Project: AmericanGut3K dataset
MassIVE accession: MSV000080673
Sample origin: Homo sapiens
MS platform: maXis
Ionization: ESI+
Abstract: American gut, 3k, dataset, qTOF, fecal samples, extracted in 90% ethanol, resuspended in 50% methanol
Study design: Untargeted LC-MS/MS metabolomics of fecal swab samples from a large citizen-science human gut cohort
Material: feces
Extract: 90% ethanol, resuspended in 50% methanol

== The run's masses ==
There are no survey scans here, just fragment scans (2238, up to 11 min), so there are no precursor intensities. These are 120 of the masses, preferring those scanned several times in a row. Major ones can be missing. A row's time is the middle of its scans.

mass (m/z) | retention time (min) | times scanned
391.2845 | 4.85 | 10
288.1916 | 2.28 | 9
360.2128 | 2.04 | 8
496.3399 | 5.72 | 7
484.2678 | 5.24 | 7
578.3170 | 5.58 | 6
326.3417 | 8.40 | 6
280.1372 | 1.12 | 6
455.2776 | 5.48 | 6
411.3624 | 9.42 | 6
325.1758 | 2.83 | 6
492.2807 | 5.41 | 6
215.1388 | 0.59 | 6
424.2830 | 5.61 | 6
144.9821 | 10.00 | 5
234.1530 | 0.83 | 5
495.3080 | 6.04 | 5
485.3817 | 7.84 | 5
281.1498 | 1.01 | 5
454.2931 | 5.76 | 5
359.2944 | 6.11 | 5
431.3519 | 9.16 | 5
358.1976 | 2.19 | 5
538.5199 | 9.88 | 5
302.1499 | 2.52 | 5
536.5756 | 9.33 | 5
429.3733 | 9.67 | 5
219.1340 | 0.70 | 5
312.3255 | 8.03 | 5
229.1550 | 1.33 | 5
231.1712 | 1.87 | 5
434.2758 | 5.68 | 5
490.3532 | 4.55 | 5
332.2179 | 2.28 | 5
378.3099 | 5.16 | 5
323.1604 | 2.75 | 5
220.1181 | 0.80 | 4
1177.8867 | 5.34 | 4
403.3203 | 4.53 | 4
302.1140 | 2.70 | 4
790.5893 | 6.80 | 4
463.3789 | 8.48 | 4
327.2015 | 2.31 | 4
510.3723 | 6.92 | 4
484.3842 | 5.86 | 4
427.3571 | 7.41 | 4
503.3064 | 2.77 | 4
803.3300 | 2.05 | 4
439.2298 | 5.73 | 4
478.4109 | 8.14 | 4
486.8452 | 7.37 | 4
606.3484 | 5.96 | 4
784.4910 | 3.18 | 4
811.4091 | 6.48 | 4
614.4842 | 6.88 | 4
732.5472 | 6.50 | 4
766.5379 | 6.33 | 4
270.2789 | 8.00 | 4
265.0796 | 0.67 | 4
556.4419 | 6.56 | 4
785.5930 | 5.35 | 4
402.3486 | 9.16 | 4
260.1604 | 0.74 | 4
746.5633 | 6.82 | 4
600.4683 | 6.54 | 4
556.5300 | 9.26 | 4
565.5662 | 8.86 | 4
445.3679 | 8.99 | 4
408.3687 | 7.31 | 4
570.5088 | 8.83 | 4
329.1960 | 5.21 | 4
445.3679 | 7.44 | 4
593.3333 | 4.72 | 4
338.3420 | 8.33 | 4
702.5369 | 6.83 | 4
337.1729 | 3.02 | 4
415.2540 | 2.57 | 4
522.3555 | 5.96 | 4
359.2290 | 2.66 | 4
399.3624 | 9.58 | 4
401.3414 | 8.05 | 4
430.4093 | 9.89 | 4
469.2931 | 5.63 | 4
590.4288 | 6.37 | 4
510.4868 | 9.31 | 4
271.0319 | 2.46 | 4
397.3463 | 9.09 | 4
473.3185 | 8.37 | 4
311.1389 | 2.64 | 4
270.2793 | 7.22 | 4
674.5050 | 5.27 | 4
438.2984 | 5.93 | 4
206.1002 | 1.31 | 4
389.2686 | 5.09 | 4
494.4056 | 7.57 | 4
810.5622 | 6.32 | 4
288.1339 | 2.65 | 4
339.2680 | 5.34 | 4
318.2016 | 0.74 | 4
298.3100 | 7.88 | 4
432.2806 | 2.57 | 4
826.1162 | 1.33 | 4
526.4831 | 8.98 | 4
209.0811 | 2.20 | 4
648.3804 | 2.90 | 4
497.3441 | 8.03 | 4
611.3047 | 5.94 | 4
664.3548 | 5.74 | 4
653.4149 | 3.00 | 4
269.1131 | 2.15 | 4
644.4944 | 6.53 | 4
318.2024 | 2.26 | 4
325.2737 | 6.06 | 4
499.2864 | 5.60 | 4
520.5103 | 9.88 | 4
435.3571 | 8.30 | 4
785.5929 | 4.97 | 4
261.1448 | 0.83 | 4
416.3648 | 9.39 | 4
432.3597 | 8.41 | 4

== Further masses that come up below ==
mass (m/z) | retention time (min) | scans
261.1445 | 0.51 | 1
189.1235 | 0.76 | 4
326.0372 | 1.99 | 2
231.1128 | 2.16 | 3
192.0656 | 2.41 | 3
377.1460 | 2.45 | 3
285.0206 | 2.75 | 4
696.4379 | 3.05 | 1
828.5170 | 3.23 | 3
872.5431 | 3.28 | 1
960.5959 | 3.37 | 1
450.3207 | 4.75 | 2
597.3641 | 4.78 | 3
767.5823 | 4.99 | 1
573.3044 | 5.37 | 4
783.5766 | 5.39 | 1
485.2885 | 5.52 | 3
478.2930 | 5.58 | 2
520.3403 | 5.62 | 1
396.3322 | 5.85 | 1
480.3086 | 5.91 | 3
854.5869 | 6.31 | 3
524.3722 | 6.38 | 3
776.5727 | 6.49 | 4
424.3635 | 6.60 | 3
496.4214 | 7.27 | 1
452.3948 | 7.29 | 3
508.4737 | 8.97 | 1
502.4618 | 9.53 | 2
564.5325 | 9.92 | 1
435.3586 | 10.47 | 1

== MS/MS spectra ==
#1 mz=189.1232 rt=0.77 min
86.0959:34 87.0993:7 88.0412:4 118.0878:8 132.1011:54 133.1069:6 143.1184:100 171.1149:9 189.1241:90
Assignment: Losses: CH2O2 (formic acid (or H2O + CO)) to 143.1184. Diagnostic: 86.0959 leucine/isoleucine immonium. Neutral formula C8H16N2O3 ([M+H]+); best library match Gly-Leu, SMILES C(C(C)C)C(NC(=O)CN)C(=O)O. Regioisomers cannot be ruled out by MS2. Class: Carboxylic acids and derivatives.

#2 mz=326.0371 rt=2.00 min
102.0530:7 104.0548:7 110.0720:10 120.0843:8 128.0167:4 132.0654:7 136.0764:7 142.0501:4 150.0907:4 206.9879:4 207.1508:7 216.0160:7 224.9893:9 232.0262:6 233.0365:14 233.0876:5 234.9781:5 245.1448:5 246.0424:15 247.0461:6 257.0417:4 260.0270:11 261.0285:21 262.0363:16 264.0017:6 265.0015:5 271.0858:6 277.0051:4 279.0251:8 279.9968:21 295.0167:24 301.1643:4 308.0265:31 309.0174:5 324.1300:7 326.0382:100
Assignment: Peaks explained: 308.0265 C11H10N5O2S2+, 260.0270 C7H10N5O2S2+. Likely Urothion, CSc1c(C(O)CO)sc2nc3nc(N)[nH]c(=O)c3nc12 (C11H11N5O3S2, [M+H]+).

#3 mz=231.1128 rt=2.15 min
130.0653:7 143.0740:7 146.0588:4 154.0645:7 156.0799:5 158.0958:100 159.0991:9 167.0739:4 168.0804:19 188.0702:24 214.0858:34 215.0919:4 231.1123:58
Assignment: Fragments: 214.0858 C13H12NO2+, 158.0958 C11H12N+. Tetrahydroharman-3-carboxylic acid, C13H14N2O2, [M+H]+, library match (level 2). SMILES CC1NC(C(=O)O)Cc2c1[nH]c1ccccc21. (Harmala alkaloids)

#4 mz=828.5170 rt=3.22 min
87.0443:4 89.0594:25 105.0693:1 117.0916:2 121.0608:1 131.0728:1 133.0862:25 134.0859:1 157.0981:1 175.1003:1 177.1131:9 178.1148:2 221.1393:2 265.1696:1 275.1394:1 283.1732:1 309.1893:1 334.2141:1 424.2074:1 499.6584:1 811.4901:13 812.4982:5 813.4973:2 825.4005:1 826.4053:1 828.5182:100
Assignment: Assigned product ions: 811.4901 C36H75O19+, 309.1893 C14H29O7+, 117.0916 C6H13O2+, 105.0693 C8H9+, 89.0594 C4H9O2+, 87.0443 C4H7O2+. [M+NH4]+ of C36H74O19; best candidate, uncertain: OCCOCCOCCOCCOCCOCCOCCOCCOCCOCCOCCOCCOCCOCCOCCOCCOCCOCCO. Class: Organooxygen compounds.
Structure candidates for C36H74O19 [M+NH4]+, most likely first:
- 0.64 OCCOCCOCCOCCOCCOCCOCCOCCOCCOCCOCCOCCOCCOCCOCCOCCOCCOCCO
- 0.36 not listed

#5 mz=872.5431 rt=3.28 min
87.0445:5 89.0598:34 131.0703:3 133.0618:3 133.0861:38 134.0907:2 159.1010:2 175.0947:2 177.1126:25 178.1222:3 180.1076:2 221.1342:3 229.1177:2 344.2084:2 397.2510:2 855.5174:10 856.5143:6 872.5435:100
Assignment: Assigned ions: 855.5174 C38H79O20+, 89.0598 C4H9O2+. [M+NH4]+ of C38H78O20; best candidate, uncertain: OCCOCCOCCOCCOCCOCCOCCOCCOCCOCCOCCOCCOCCOCCOCCOCCOCCOCCOCCO. Class: Organooxygen compounds.
Structure candidates for C38H78O20 [M+NH4]+, most likely first:
- 0.67 OCCOCCOCCOCCOCCOCCOCCOCCOCCOCCOCCOCCOCCOCCOCCOCCOCCOCCOCCO
- 0.33 not listed

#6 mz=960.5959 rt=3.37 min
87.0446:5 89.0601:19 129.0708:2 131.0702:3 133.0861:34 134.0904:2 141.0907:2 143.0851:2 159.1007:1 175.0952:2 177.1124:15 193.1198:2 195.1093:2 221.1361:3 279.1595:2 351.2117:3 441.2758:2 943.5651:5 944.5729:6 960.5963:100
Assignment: Likely OCCOCCOCCOCCOCCOCCOCCOCCOCCOCCOCCOCCOCCOCCOCCOCCOCCOCCOCCOCCOCCO (C42H86O22, [M+NH4]+).
Structure candidates for C42H86O22 [M+NH4]+, most likely first:
- 0.72 OCCOCCOCCOCCOCCOCCOCCOCCOCCOCCOCCOCCOCCOCCOCCOCCOCCOCCOCCOCCOCCO
- 0.28 not listed

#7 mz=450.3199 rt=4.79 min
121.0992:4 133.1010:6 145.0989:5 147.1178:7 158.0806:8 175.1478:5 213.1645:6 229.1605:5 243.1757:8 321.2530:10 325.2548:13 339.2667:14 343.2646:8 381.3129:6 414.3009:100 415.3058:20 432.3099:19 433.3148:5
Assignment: Fragment formulas: 432.3099 C26H42NO4+, 414.3009 C26H40NO3+. Glycoursodeoxycholic acid, CC(CCC(=O)NCC(=O)O)C1CCC2C3C(O)CC4CC(O)CCC4(C)C3CCC12C or a close isomer (C26H43NO5, [M+H]+). Class: Steroids and steroid derivatives.

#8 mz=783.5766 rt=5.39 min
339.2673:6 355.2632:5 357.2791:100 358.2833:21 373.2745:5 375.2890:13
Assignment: Fragments: 375.2890 C24H39O3+, 373.2745 C24H37O3+, 357.2791 C24H37O2+, 355.2632 C24H35O2+, 339.2673 C24H35O+. [M+H]+ of C48H78O8; a weak lead is CC(CCC(=O)O)C1CCC2C3C(O)CC4CC(OC(=O)CCC(C)C5CCC6C7C(O)CC8CC(O)CCC8(C)C7CC(O)C56C)CCC4(C)C3CCC12C or something close to it.
Structure candidates for C48H78O8 [M+H]+, most likely first:
- 0.38 CC(CCC(=O)O)C1CCC2C3C(O)CC4CC(OC(=O)CCC(C)C5CCC6C7C(O)CC8CC(O)CCC8(C)C7CC(O)C56C)CCC4(C)C3CCC12C
- 0.10 CC(CCC(=O)OC1CCC2(C)C(C1)CC(O)C1C2CC(O)C2(C)C(C(C)CCC(=O)O)CCC12)C1CCC2C3CCC4CC(O)CCC4(C)C3CC(O)C12C
- 0.07 CC(CCC(=O)OC1CCC2(C)C(C1)CC(O)C1C2CC(O)C2(C)C(C(C)CCC(=O)O)CCC12)C1CCC2C3C(O)CC4CC(O)CCC4(C)C3CCC12C
- 0.45 not listed

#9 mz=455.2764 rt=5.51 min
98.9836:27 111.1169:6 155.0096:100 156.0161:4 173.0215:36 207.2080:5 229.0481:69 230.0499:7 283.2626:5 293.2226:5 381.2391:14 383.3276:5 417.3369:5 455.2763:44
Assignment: Fragment formulas: 173.0215 C3H10O6P+, 155.0096 C3H8O5P+. Tentatively the lipid LPG O-15:1 (C21H43O8P, [M+H]+).

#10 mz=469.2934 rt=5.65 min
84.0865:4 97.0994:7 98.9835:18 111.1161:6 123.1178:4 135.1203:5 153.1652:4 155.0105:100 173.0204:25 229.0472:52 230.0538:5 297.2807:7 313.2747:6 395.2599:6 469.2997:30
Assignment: Assigned ions: 229.0472 C6H14O7P+, 173.0204 C3H10O6P+, 155.0105 C3H8O5P+. [M+H]+ of LPG O-16:1, C22H45O8P.

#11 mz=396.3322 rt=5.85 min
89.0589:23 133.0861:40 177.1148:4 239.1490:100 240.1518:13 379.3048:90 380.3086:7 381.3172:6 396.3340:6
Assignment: Fragments: 379.3048 C20H43O6+, 239.1490 C10H23O6+, 89.0589 C4H9O2+. [M+NH4]+ of C20H42O6; a weak lead is 2-[2-[2-[2-(2-decoxyethoxy)ethoxy]ethoxy]ethoxy]ethanol, CCCCCCCCCCOCCOCCOCCOCCOCCO or something close to it. Class: Organooxygen compounds.

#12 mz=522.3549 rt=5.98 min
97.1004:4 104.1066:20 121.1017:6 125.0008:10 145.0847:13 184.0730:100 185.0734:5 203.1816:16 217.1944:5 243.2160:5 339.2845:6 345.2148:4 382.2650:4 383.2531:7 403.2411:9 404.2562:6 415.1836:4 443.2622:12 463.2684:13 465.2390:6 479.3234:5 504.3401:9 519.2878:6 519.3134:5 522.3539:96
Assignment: Fragment formulas: 404.2562 C20H39NO5P+, 217.1944 C16H25+, 184.0730 C5H15NO4P+, 121.1017 C9H13+, 104.1066 C5H14NO+, 97.1004 C7H13+. Fragments are those of a lysophosphatidylcholine. Mass fits LPC 18:1, C26H52NO7P, as [M+H]+.

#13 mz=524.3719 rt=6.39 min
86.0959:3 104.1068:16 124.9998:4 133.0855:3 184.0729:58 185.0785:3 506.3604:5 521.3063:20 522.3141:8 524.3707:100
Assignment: Peaks explained: 184.0729 C5H15NO4P+, 104.1068 C5H14NO+. LPC 18:0, C26H54NO7P, [M+H]+; lysophosphatidylcholine by its class-specific fragments.

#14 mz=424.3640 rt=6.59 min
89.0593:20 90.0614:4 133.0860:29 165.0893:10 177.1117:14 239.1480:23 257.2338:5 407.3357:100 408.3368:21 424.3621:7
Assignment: Assigned product ions: 407.3357 C22H47O6+, 239.1480 C10H23O6+. Likely Laureth-5, CCCCCCCCCCCCOCCOCCOCCOCCOCCO or a close isomer (C22H46O6, [M+NH4]+). Class: Organooxygen compounds.

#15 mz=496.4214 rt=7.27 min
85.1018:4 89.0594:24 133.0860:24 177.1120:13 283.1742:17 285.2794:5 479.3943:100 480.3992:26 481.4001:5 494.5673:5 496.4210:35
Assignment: Assigned product ions: 479.3943 C26H55O7+, 283.1742 C12H27O7+. [M+NH4]+ of C26H54O7; a weak lead is 3,6,9,12,15,18-Hexaoxadotriacontan-1-ol, CCCCCCCCCCCCCCOCCOCCOCCOCCOCCOCCO or something close to it. Class: Organooxygen compounds.

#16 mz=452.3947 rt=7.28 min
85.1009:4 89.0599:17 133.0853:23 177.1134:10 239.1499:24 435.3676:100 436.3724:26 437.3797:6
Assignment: Fragment formulas: 435.3676 C24H51O6+, 85.1009 C6H13+. [M+NH4]+ of C24H50O6; a weak lead is CCCCCCCCCCCCCCOCCOCCOCCOCCOCCO or something close to it. Class: Organooxygen compounds.

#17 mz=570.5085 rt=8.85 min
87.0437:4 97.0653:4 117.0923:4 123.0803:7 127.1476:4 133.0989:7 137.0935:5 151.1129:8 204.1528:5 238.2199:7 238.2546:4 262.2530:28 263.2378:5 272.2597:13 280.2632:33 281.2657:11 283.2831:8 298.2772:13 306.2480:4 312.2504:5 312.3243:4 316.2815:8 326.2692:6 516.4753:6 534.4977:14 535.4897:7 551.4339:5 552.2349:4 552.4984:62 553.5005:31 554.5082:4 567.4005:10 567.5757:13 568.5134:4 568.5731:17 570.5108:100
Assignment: Fragments: 552.4984 C34H66NO4+, 516.4753 C34H62NO2+, 326.2692 C19H36NO3+, 280.2632 C18H34NO+, 262.2530 C18H32N+, 123.0803 C8H11O+. Likely the lipid Cer 34:1;O4 (C34H67NO5, [M+H]+).

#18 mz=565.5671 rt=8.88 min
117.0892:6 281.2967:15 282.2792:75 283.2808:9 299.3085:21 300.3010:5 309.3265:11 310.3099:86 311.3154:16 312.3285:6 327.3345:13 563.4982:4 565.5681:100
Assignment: Likely N-[2-(hexadecanoylamino)ethyl]octadecanamide, CCCCCCCCCCCCCCCCCC(=O)NCCNC(=O)CCCCCCCCCCCCCCC or a close isomer (C36H72N2O2, [M+H]+). Class: Fatty Acyls. A better scan would help confirm this.

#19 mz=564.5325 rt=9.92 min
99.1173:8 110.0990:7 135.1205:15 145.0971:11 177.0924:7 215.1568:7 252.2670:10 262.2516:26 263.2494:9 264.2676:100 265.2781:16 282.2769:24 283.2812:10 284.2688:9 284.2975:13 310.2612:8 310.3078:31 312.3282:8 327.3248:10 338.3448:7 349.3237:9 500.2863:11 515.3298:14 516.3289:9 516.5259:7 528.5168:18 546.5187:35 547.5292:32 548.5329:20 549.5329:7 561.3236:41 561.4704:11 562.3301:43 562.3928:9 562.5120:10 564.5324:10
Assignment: Peaks explained: 327.3248 C21H43O2+, 264.2676 C18H34N+, 99.1173 C7H15+. ceramide; Cer 18:1;O2/18:1; C36H69NO3; [M+H]+.

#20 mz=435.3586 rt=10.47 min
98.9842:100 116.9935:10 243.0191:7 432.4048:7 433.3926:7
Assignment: [M+H]+ of C24H51O4P; a weak lead is Tris(2-ethylhexyl)phosphate, CCCCC(CC)COP(=O)(OCC(CC)CCCC)OCC(CC)CCCC or something close to it. Class: Organic phosphoric acids and derivatives.
Structure candidates for C24H51O4P [M+H]+, most likely first:
- 0.48 Tris(2-ethylhexyl)phosphate, CCCCC(CC)COP(=O)(OCC(CC)CCCC)OCC(CC)CCCC
- 0.52 not listed

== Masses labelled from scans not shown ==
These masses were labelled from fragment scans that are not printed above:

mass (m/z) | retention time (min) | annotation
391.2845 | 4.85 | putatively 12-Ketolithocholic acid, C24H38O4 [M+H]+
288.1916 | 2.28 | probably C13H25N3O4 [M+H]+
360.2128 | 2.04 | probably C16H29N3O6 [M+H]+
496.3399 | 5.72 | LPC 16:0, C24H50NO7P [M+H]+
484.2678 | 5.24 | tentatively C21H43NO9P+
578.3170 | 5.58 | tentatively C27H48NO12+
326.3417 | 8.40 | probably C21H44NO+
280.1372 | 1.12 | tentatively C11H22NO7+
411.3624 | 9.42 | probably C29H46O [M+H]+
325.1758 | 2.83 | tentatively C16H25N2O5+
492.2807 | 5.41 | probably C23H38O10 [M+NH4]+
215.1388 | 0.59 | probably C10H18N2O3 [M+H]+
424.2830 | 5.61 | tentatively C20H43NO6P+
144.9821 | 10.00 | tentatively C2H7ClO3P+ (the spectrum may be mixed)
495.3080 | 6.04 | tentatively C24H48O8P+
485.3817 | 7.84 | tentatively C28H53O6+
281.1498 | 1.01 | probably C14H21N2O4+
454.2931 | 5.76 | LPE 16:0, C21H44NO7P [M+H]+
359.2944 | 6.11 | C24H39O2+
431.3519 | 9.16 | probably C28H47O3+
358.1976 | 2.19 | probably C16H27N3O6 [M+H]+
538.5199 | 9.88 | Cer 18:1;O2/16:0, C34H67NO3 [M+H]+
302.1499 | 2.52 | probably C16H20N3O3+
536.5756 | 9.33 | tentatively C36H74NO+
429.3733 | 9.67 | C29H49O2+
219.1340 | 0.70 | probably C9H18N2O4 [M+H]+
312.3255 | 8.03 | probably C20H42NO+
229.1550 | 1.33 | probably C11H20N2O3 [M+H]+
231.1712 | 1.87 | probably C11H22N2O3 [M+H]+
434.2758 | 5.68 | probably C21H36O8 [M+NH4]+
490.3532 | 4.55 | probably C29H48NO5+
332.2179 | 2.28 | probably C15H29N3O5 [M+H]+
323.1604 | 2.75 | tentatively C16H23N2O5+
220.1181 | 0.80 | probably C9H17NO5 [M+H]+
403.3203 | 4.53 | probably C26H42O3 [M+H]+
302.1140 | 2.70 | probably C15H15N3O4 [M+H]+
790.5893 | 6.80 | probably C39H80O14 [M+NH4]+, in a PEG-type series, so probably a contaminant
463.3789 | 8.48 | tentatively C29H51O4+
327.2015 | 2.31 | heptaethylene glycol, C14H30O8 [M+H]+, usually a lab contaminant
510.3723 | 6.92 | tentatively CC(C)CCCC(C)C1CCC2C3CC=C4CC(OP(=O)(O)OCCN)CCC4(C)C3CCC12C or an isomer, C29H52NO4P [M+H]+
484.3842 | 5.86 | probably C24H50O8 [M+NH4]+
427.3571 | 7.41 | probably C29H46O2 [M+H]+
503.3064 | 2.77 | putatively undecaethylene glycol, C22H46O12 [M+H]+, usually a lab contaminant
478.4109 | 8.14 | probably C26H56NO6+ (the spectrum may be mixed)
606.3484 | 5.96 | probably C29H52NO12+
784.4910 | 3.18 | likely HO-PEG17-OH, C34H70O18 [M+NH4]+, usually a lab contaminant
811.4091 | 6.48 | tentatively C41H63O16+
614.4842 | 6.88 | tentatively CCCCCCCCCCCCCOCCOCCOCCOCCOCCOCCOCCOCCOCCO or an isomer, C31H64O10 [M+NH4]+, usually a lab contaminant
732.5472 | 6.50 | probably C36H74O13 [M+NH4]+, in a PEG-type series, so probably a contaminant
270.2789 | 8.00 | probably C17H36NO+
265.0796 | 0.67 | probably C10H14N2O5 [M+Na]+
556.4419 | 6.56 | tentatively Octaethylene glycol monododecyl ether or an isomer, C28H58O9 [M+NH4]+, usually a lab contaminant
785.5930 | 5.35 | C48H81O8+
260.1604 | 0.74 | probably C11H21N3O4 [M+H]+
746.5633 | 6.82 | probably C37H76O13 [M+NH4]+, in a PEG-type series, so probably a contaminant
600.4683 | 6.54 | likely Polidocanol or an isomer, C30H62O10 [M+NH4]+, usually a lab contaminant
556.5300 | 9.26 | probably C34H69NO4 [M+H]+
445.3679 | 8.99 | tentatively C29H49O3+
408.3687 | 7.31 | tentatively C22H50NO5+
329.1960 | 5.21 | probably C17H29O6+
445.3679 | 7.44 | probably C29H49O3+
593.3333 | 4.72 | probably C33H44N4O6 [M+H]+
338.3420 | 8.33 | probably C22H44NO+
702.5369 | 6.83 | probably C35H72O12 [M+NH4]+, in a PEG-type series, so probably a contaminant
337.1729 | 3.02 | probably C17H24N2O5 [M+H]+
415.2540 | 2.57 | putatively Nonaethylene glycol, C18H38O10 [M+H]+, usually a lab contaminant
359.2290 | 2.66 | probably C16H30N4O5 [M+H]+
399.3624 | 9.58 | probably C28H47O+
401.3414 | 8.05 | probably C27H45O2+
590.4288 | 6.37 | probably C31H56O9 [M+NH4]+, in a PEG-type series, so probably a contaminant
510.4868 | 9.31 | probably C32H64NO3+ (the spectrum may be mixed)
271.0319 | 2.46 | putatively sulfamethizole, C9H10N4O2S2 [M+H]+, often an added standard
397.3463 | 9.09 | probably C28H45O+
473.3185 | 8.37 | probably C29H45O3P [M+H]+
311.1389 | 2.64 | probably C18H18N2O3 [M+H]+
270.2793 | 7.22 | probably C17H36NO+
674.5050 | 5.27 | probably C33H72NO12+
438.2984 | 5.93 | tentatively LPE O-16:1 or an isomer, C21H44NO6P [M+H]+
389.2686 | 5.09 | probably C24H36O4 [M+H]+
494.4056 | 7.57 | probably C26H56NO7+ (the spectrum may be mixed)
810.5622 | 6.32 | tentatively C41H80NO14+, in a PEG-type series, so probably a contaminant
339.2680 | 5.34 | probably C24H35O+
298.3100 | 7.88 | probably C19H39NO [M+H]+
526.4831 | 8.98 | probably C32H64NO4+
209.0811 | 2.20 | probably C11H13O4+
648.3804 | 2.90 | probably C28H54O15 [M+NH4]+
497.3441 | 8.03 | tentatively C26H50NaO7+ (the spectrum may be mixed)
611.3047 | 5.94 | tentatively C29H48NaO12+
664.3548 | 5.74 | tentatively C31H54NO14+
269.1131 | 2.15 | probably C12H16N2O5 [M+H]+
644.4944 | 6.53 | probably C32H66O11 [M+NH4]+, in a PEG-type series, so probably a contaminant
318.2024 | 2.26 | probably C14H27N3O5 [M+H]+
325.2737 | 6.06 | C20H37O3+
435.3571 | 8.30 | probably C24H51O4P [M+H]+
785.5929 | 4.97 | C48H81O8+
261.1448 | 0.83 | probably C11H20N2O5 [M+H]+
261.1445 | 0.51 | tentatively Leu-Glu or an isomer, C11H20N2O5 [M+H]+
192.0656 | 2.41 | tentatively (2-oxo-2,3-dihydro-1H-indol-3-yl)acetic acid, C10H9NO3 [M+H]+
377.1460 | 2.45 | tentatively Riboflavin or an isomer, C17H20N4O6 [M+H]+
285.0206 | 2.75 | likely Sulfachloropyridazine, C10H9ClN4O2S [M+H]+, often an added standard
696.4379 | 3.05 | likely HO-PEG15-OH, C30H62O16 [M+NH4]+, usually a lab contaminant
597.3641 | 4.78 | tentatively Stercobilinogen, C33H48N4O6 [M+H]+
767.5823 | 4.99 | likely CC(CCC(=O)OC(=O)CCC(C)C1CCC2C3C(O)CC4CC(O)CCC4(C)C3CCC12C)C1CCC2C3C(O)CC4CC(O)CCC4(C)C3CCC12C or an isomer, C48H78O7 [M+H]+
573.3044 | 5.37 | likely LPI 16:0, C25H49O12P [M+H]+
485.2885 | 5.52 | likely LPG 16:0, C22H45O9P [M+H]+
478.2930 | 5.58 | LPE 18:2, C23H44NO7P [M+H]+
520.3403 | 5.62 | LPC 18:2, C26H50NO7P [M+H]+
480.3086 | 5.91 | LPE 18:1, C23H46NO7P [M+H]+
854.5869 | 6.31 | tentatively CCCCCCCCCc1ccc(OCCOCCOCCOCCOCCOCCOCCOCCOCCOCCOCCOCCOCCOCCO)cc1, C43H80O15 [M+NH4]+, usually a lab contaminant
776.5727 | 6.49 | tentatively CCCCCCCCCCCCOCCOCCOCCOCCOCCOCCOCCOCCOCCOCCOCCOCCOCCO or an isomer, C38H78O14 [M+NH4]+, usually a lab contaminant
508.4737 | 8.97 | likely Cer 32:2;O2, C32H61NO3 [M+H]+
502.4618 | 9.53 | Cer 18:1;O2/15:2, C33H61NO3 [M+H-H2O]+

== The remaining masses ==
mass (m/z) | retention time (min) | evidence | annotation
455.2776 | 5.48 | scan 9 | tentatively LPG O-15:1, C21H43O8P [M+H]+
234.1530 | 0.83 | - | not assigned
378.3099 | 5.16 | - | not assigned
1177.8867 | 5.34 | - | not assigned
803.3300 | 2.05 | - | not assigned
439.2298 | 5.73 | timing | probably [M+Na]+ of the molecule that gives 434.2758 (C21H36O8)
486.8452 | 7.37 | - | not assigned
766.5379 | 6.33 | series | probably a PEG-type polymer or detergent, in a series with steps of C2H4O
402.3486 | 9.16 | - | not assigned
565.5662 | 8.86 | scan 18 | likely N-[2-(hexadecanoylamino)ethyl]octadecanamide or an isomer, C36H72N2O2 [M+H]+, usually a lab contaminant
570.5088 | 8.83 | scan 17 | likely Cer 34:1;O4, C34H67NO5 [M+H]+
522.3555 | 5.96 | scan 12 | LPC 18:1, C26H52NO7P [M+H]+
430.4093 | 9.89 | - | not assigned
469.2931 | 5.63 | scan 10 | LPG O-16:1, C22H45O8P [M+H]+
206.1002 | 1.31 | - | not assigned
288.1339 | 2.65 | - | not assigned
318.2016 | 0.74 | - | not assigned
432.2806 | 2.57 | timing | probably [M+NH4]+ of the molecule that gives 415.2540 (putatively Nonaethylene glycol), usually a lab contaminant
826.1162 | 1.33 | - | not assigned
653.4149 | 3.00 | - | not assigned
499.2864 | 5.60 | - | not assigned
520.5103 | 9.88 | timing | probably [M+H-H2O]+ of the molecule that gives 538.5199 (Cer 18:1;O2/16:0)
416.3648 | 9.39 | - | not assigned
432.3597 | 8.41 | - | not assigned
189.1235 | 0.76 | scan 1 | putatively Gly-Leu or an isomer, C8H16N2O3 [M+H]+
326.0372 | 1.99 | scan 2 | likely Urothion, C11H11N5O3S2 [M+H]+
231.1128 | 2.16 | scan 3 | putatively Tetrahydroharman-3-carboxylic acid, C13H14N2O2 [M+H]+
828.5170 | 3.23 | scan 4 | tentatively OCCOCCOCCOCCOCCOCCOCCOCCOCCOCCOCCOCCOCCOCCOCCOCCOCCOCCO, C36H74O19 [M+NH4]+, usually a lab contaminant
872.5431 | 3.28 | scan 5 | tentatively OCCOCCOCCOCCOCCOCCOCCOCCOCCOCCOCCOCCOCCOCCOCCOCCOCCOCCOCCO, C38H78O20 [M+NH4]+, usually a lab contaminant
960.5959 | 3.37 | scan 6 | likely OCCOCCOCCOCCOCCOCCOCCOCCOCCOCCOCCOCCOCCOCCOCCOCCOCCOCCOCCOCCOCCO, C42H86O22 [M+NH4]+, usually a lab contaminant
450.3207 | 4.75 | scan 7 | Glycoursodeoxycholic acid or an isomer, C26H43NO5 [M+H]+
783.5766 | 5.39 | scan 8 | tentatively CC(CCC(=O)O)C1CCC2C3C(O)CC4CC(OC(=O)CCC(C)C5CCC6C7C(O)CC8CC(O)CCC8(C)C7CC(O)C56C)CCC4(C)C3CCC12C or an isomer, C48H78O8 [M+H]+
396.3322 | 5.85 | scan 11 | tentatively 2-[2-[2-[2-(2-decoxyethoxy)ethoxy]ethoxy]ethoxy]ethanol or an isomer, C20H42O6 [M+NH4]+, usually a lab contaminant
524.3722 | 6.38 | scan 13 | LPC 18:0, C26H54NO7P [M+H]+
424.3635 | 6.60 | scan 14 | likely Laureth-5 or an isomer, C22H46O6 [M+NH4]+, usually a lab contaminant
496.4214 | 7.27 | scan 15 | tentatively 3,6,9,12,15,18-Hexaoxadotriacontan-1-ol or an isomer, C26H54O7 [M+NH4]+, usually a lab contaminant
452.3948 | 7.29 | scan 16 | tentatively CCCCCCCCCCCCCCOCCOCCOCCOCCOCCO or an isomer, C24H50O6 [M+NH4]+, usually a lab contaminant
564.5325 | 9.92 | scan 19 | Cer 18:1;O2/18:1, C36H69NO3 [M+H]+
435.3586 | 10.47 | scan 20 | tentatively Tris(2-ethylhexyl)phosphate or an isomer, C24H51O4P [M+H]+, usually a lab contaminant

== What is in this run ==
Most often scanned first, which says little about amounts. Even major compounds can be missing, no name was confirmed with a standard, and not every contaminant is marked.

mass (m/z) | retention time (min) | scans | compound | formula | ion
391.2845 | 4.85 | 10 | putatively 12-Ketolithocholic acid | C24H38O4 | [M+H]+
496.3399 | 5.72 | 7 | LPC 16:0 | C24H50NO7P | [M+H]+
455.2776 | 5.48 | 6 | tentatively LPG O-15:1 | C21H43O8P | [M+H]+
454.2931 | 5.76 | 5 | LPE 16:0 | C21H44NO7P | [M+H]+
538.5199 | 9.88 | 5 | Cer 18:1;O2/16:0 | C34H67NO3 | [M+H]+
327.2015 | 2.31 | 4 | heptaethylene glycol, usually a lab contaminant | C14H30O8 | [M+H]+
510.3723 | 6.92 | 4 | tentatively CC(C)CCCC(C)C1CCC2C3CC=C4CC(OP(=O)(O)OCCN)CCC4(C)C3CCC12C or an isomer | C29H52NO4P | [M+H]+
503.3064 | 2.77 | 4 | putatively undecaethylene glycol, usually a lab contaminant | C22H46O12 | [M+H]+
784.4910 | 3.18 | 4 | likely HO-PEG17-OH, usually a lab contaminant | C34H70O18 | [M+NH4]+
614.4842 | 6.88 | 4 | tentatively CCCCCCCCCCCCCOCCOCCOCCOCCOCCOCCOCCOCCOCCO or an isomer, usually a lab contaminant | C31H64O10 | [M+NH4]+
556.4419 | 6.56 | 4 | tentatively Octaethylene glycol monododecyl ether or an isomer, usually a lab contaminant | C28H58O9 | [M+NH4]+
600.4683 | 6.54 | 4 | likely Polidocanol or an isomer, usually a lab contaminant | C30H62O10 | [M+NH4]+
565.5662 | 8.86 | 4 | likely N-[2-(hexadecanoylamino)ethyl]octadecanamide or an isomer, usually a lab contaminant | C36H72N2O2 | [M+H]+
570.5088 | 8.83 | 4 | likely Cer 34:1;O4 | C34H67NO5 | [M+H]+
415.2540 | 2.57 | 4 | putatively Nonaethylene glycol, usually a lab contaminant | C18H38O10 | [M+H]+
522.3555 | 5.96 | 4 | LPC 18:1 | C26H52NO7P | [M+H]+
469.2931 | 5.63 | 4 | LPG O-16:1 | C22H45O8P | [M+H]+
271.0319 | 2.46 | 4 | putatively sulfamethizole, often an added standard | C9H10N4O2S2 | [M+H]+
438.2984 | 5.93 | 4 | tentatively LPE O-16:1 or an isomer | C21H44NO6P | [M+H]+
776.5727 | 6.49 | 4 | tentatively CCCCCCCCCCCCOCCOCCOCCOCCOCCOCCOCCOCCOCCOCCOCCOCCOCCO or an isomer, usually a lab contaminant | C38H78O14 | [M+NH4]+
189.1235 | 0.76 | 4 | putatively Gly-Leu or an isomer | C8H16N2O3 | [M+H]+
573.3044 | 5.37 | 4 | likely LPI 16:0 | C25H49O12P | [M+H]+
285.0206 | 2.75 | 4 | likely Sulfachloropyridazine, often an added standard | C10H9ClN4O2S | [M+H]+
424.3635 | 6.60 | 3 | likely Laureth-5 or an isomer, usually a lab contaminant | C22H46O6 | [M+NH4]+
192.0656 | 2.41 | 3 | tentatively (2-oxo-2,3-dihydro-1H-indol-3-yl)acetic acid | C10H9NO3 | [M+H]+
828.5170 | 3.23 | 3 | tentatively OCCOCCOCCOCCOCCOCCOCCOCCOCCOCCOCCOCCOCCOCCOCCOCCOCCOCCO, usually a lab contaminant | C36H74O19 | [M+NH4]+
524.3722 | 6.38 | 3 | LPC 18:0 | C26H54NO7P | [M+H]+
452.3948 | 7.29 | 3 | tentatively CCCCCCCCCCCCCCOCCOCCOCCOCCOCCO or an isomer, usually a lab contaminant | C24H50O6 | [M+NH4]+
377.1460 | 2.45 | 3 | tentatively Riboflavin or an isomer | C17H20N4O6 | [M+H]+
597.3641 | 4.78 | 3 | tentatively Stercobilinogen | C33H48N4O6 | [M+H]+
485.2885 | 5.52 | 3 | likely LPG 16:0 | C22H45O9P | [M+H]+
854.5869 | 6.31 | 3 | tentatively CCCCCCCCCc1ccc(OCCOCCOCCOCCOCCOCCOCCOCCOCCOCCOCCOCCOCCOCCO)cc1, usually a lab contaminant | C43H80O15 | [M+NH4]+
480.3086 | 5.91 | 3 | LPE 18:1 | C23H46NO7P | [M+H]+
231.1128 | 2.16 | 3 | putatively Tetrahydroharman-3-carboxylic acid | C13H14N2O2 | [M+H]+
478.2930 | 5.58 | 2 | LPE 18:2 | C23H44NO7P | [M+H]+
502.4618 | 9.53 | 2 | Cer 18:1;O2/15:2 | C33H61NO3 | [M+H-H2O]+
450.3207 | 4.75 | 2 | Glycoursodeoxycholic acid or an isomer | C26H43NO5 | [M+H]+
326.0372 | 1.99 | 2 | likely Urothion | C11H11N5O3S2 | [M+H]+
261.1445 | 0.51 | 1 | tentatively Leu-Glu or an isomer | C11H20N2O5 | [M+H]+
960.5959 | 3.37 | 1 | likely OCCOCCOCCOCCOCCOCCOCCOCCOCCOCCOCCOCCOCCOCCOCCOCCOCCOCCOCCOCCOCCO, usually a lab contaminant | C42H86O22 | [M+NH4]+
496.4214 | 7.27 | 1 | tentatively 3,6,9,12,15,18-Hexaoxadotriacontan-1-ol or an isomer, usually a lab contaminant | C26H54O7 | [M+NH4]+
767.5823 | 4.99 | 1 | likely CC(CCC(=O)OC(=O)CCC(C)C1CCC2C3C(O)CC4CC(O)CCC4(C)C3CCC12C)C1CCC2C3C(O)CC4CC(O)CCC4(C)C3CCC12C or an isomer | C48H78O7 | [M+H]+
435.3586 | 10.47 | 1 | tentatively Tris(2-ethylhexyl)phosphate or an isomer, usually a lab contaminant | C24H51O4P | [M+H]+
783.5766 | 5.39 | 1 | tentatively CC(CCC(=O)O)C1CCC2C3C(O)CC4CC(OC(=O)CCC(C)C5CCC6C7C(O)CC8CC(O)CCC8(C)C7CC(O)C56C)CCC4(C)C3CCC12C or an isomer | C48H78O8 | [M+H]+
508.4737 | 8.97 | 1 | likely Cer 32:2;O2 | C32H61NO3 | [M+H]+
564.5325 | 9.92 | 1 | Cer 18:1;O2/18:1 | C36H69NO3 | [M+H]+
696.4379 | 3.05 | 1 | likely HO-PEG15-OH, usually a lab contaminant | C30H62O16 | [M+NH4]+
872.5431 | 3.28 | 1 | tentatively OCCOCCOCCOCCOCCOCCOCCOCCOCCOCCOCCOCCOCCOCCOCCOCCOCCOCCOCCO, usually a lab contaminant | C38H78O20 | [M+NH4]+
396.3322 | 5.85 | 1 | tentatively 2-[2-[2-[2-(2-decoxyethoxy)ethoxy]ethoxy]ethoxy]ethanol or an isomer, usually a lab contaminant | C20H42O6 | [M+NH4]+
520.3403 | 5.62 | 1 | LPC 18:2 | C26H50NO7P | [M+H]+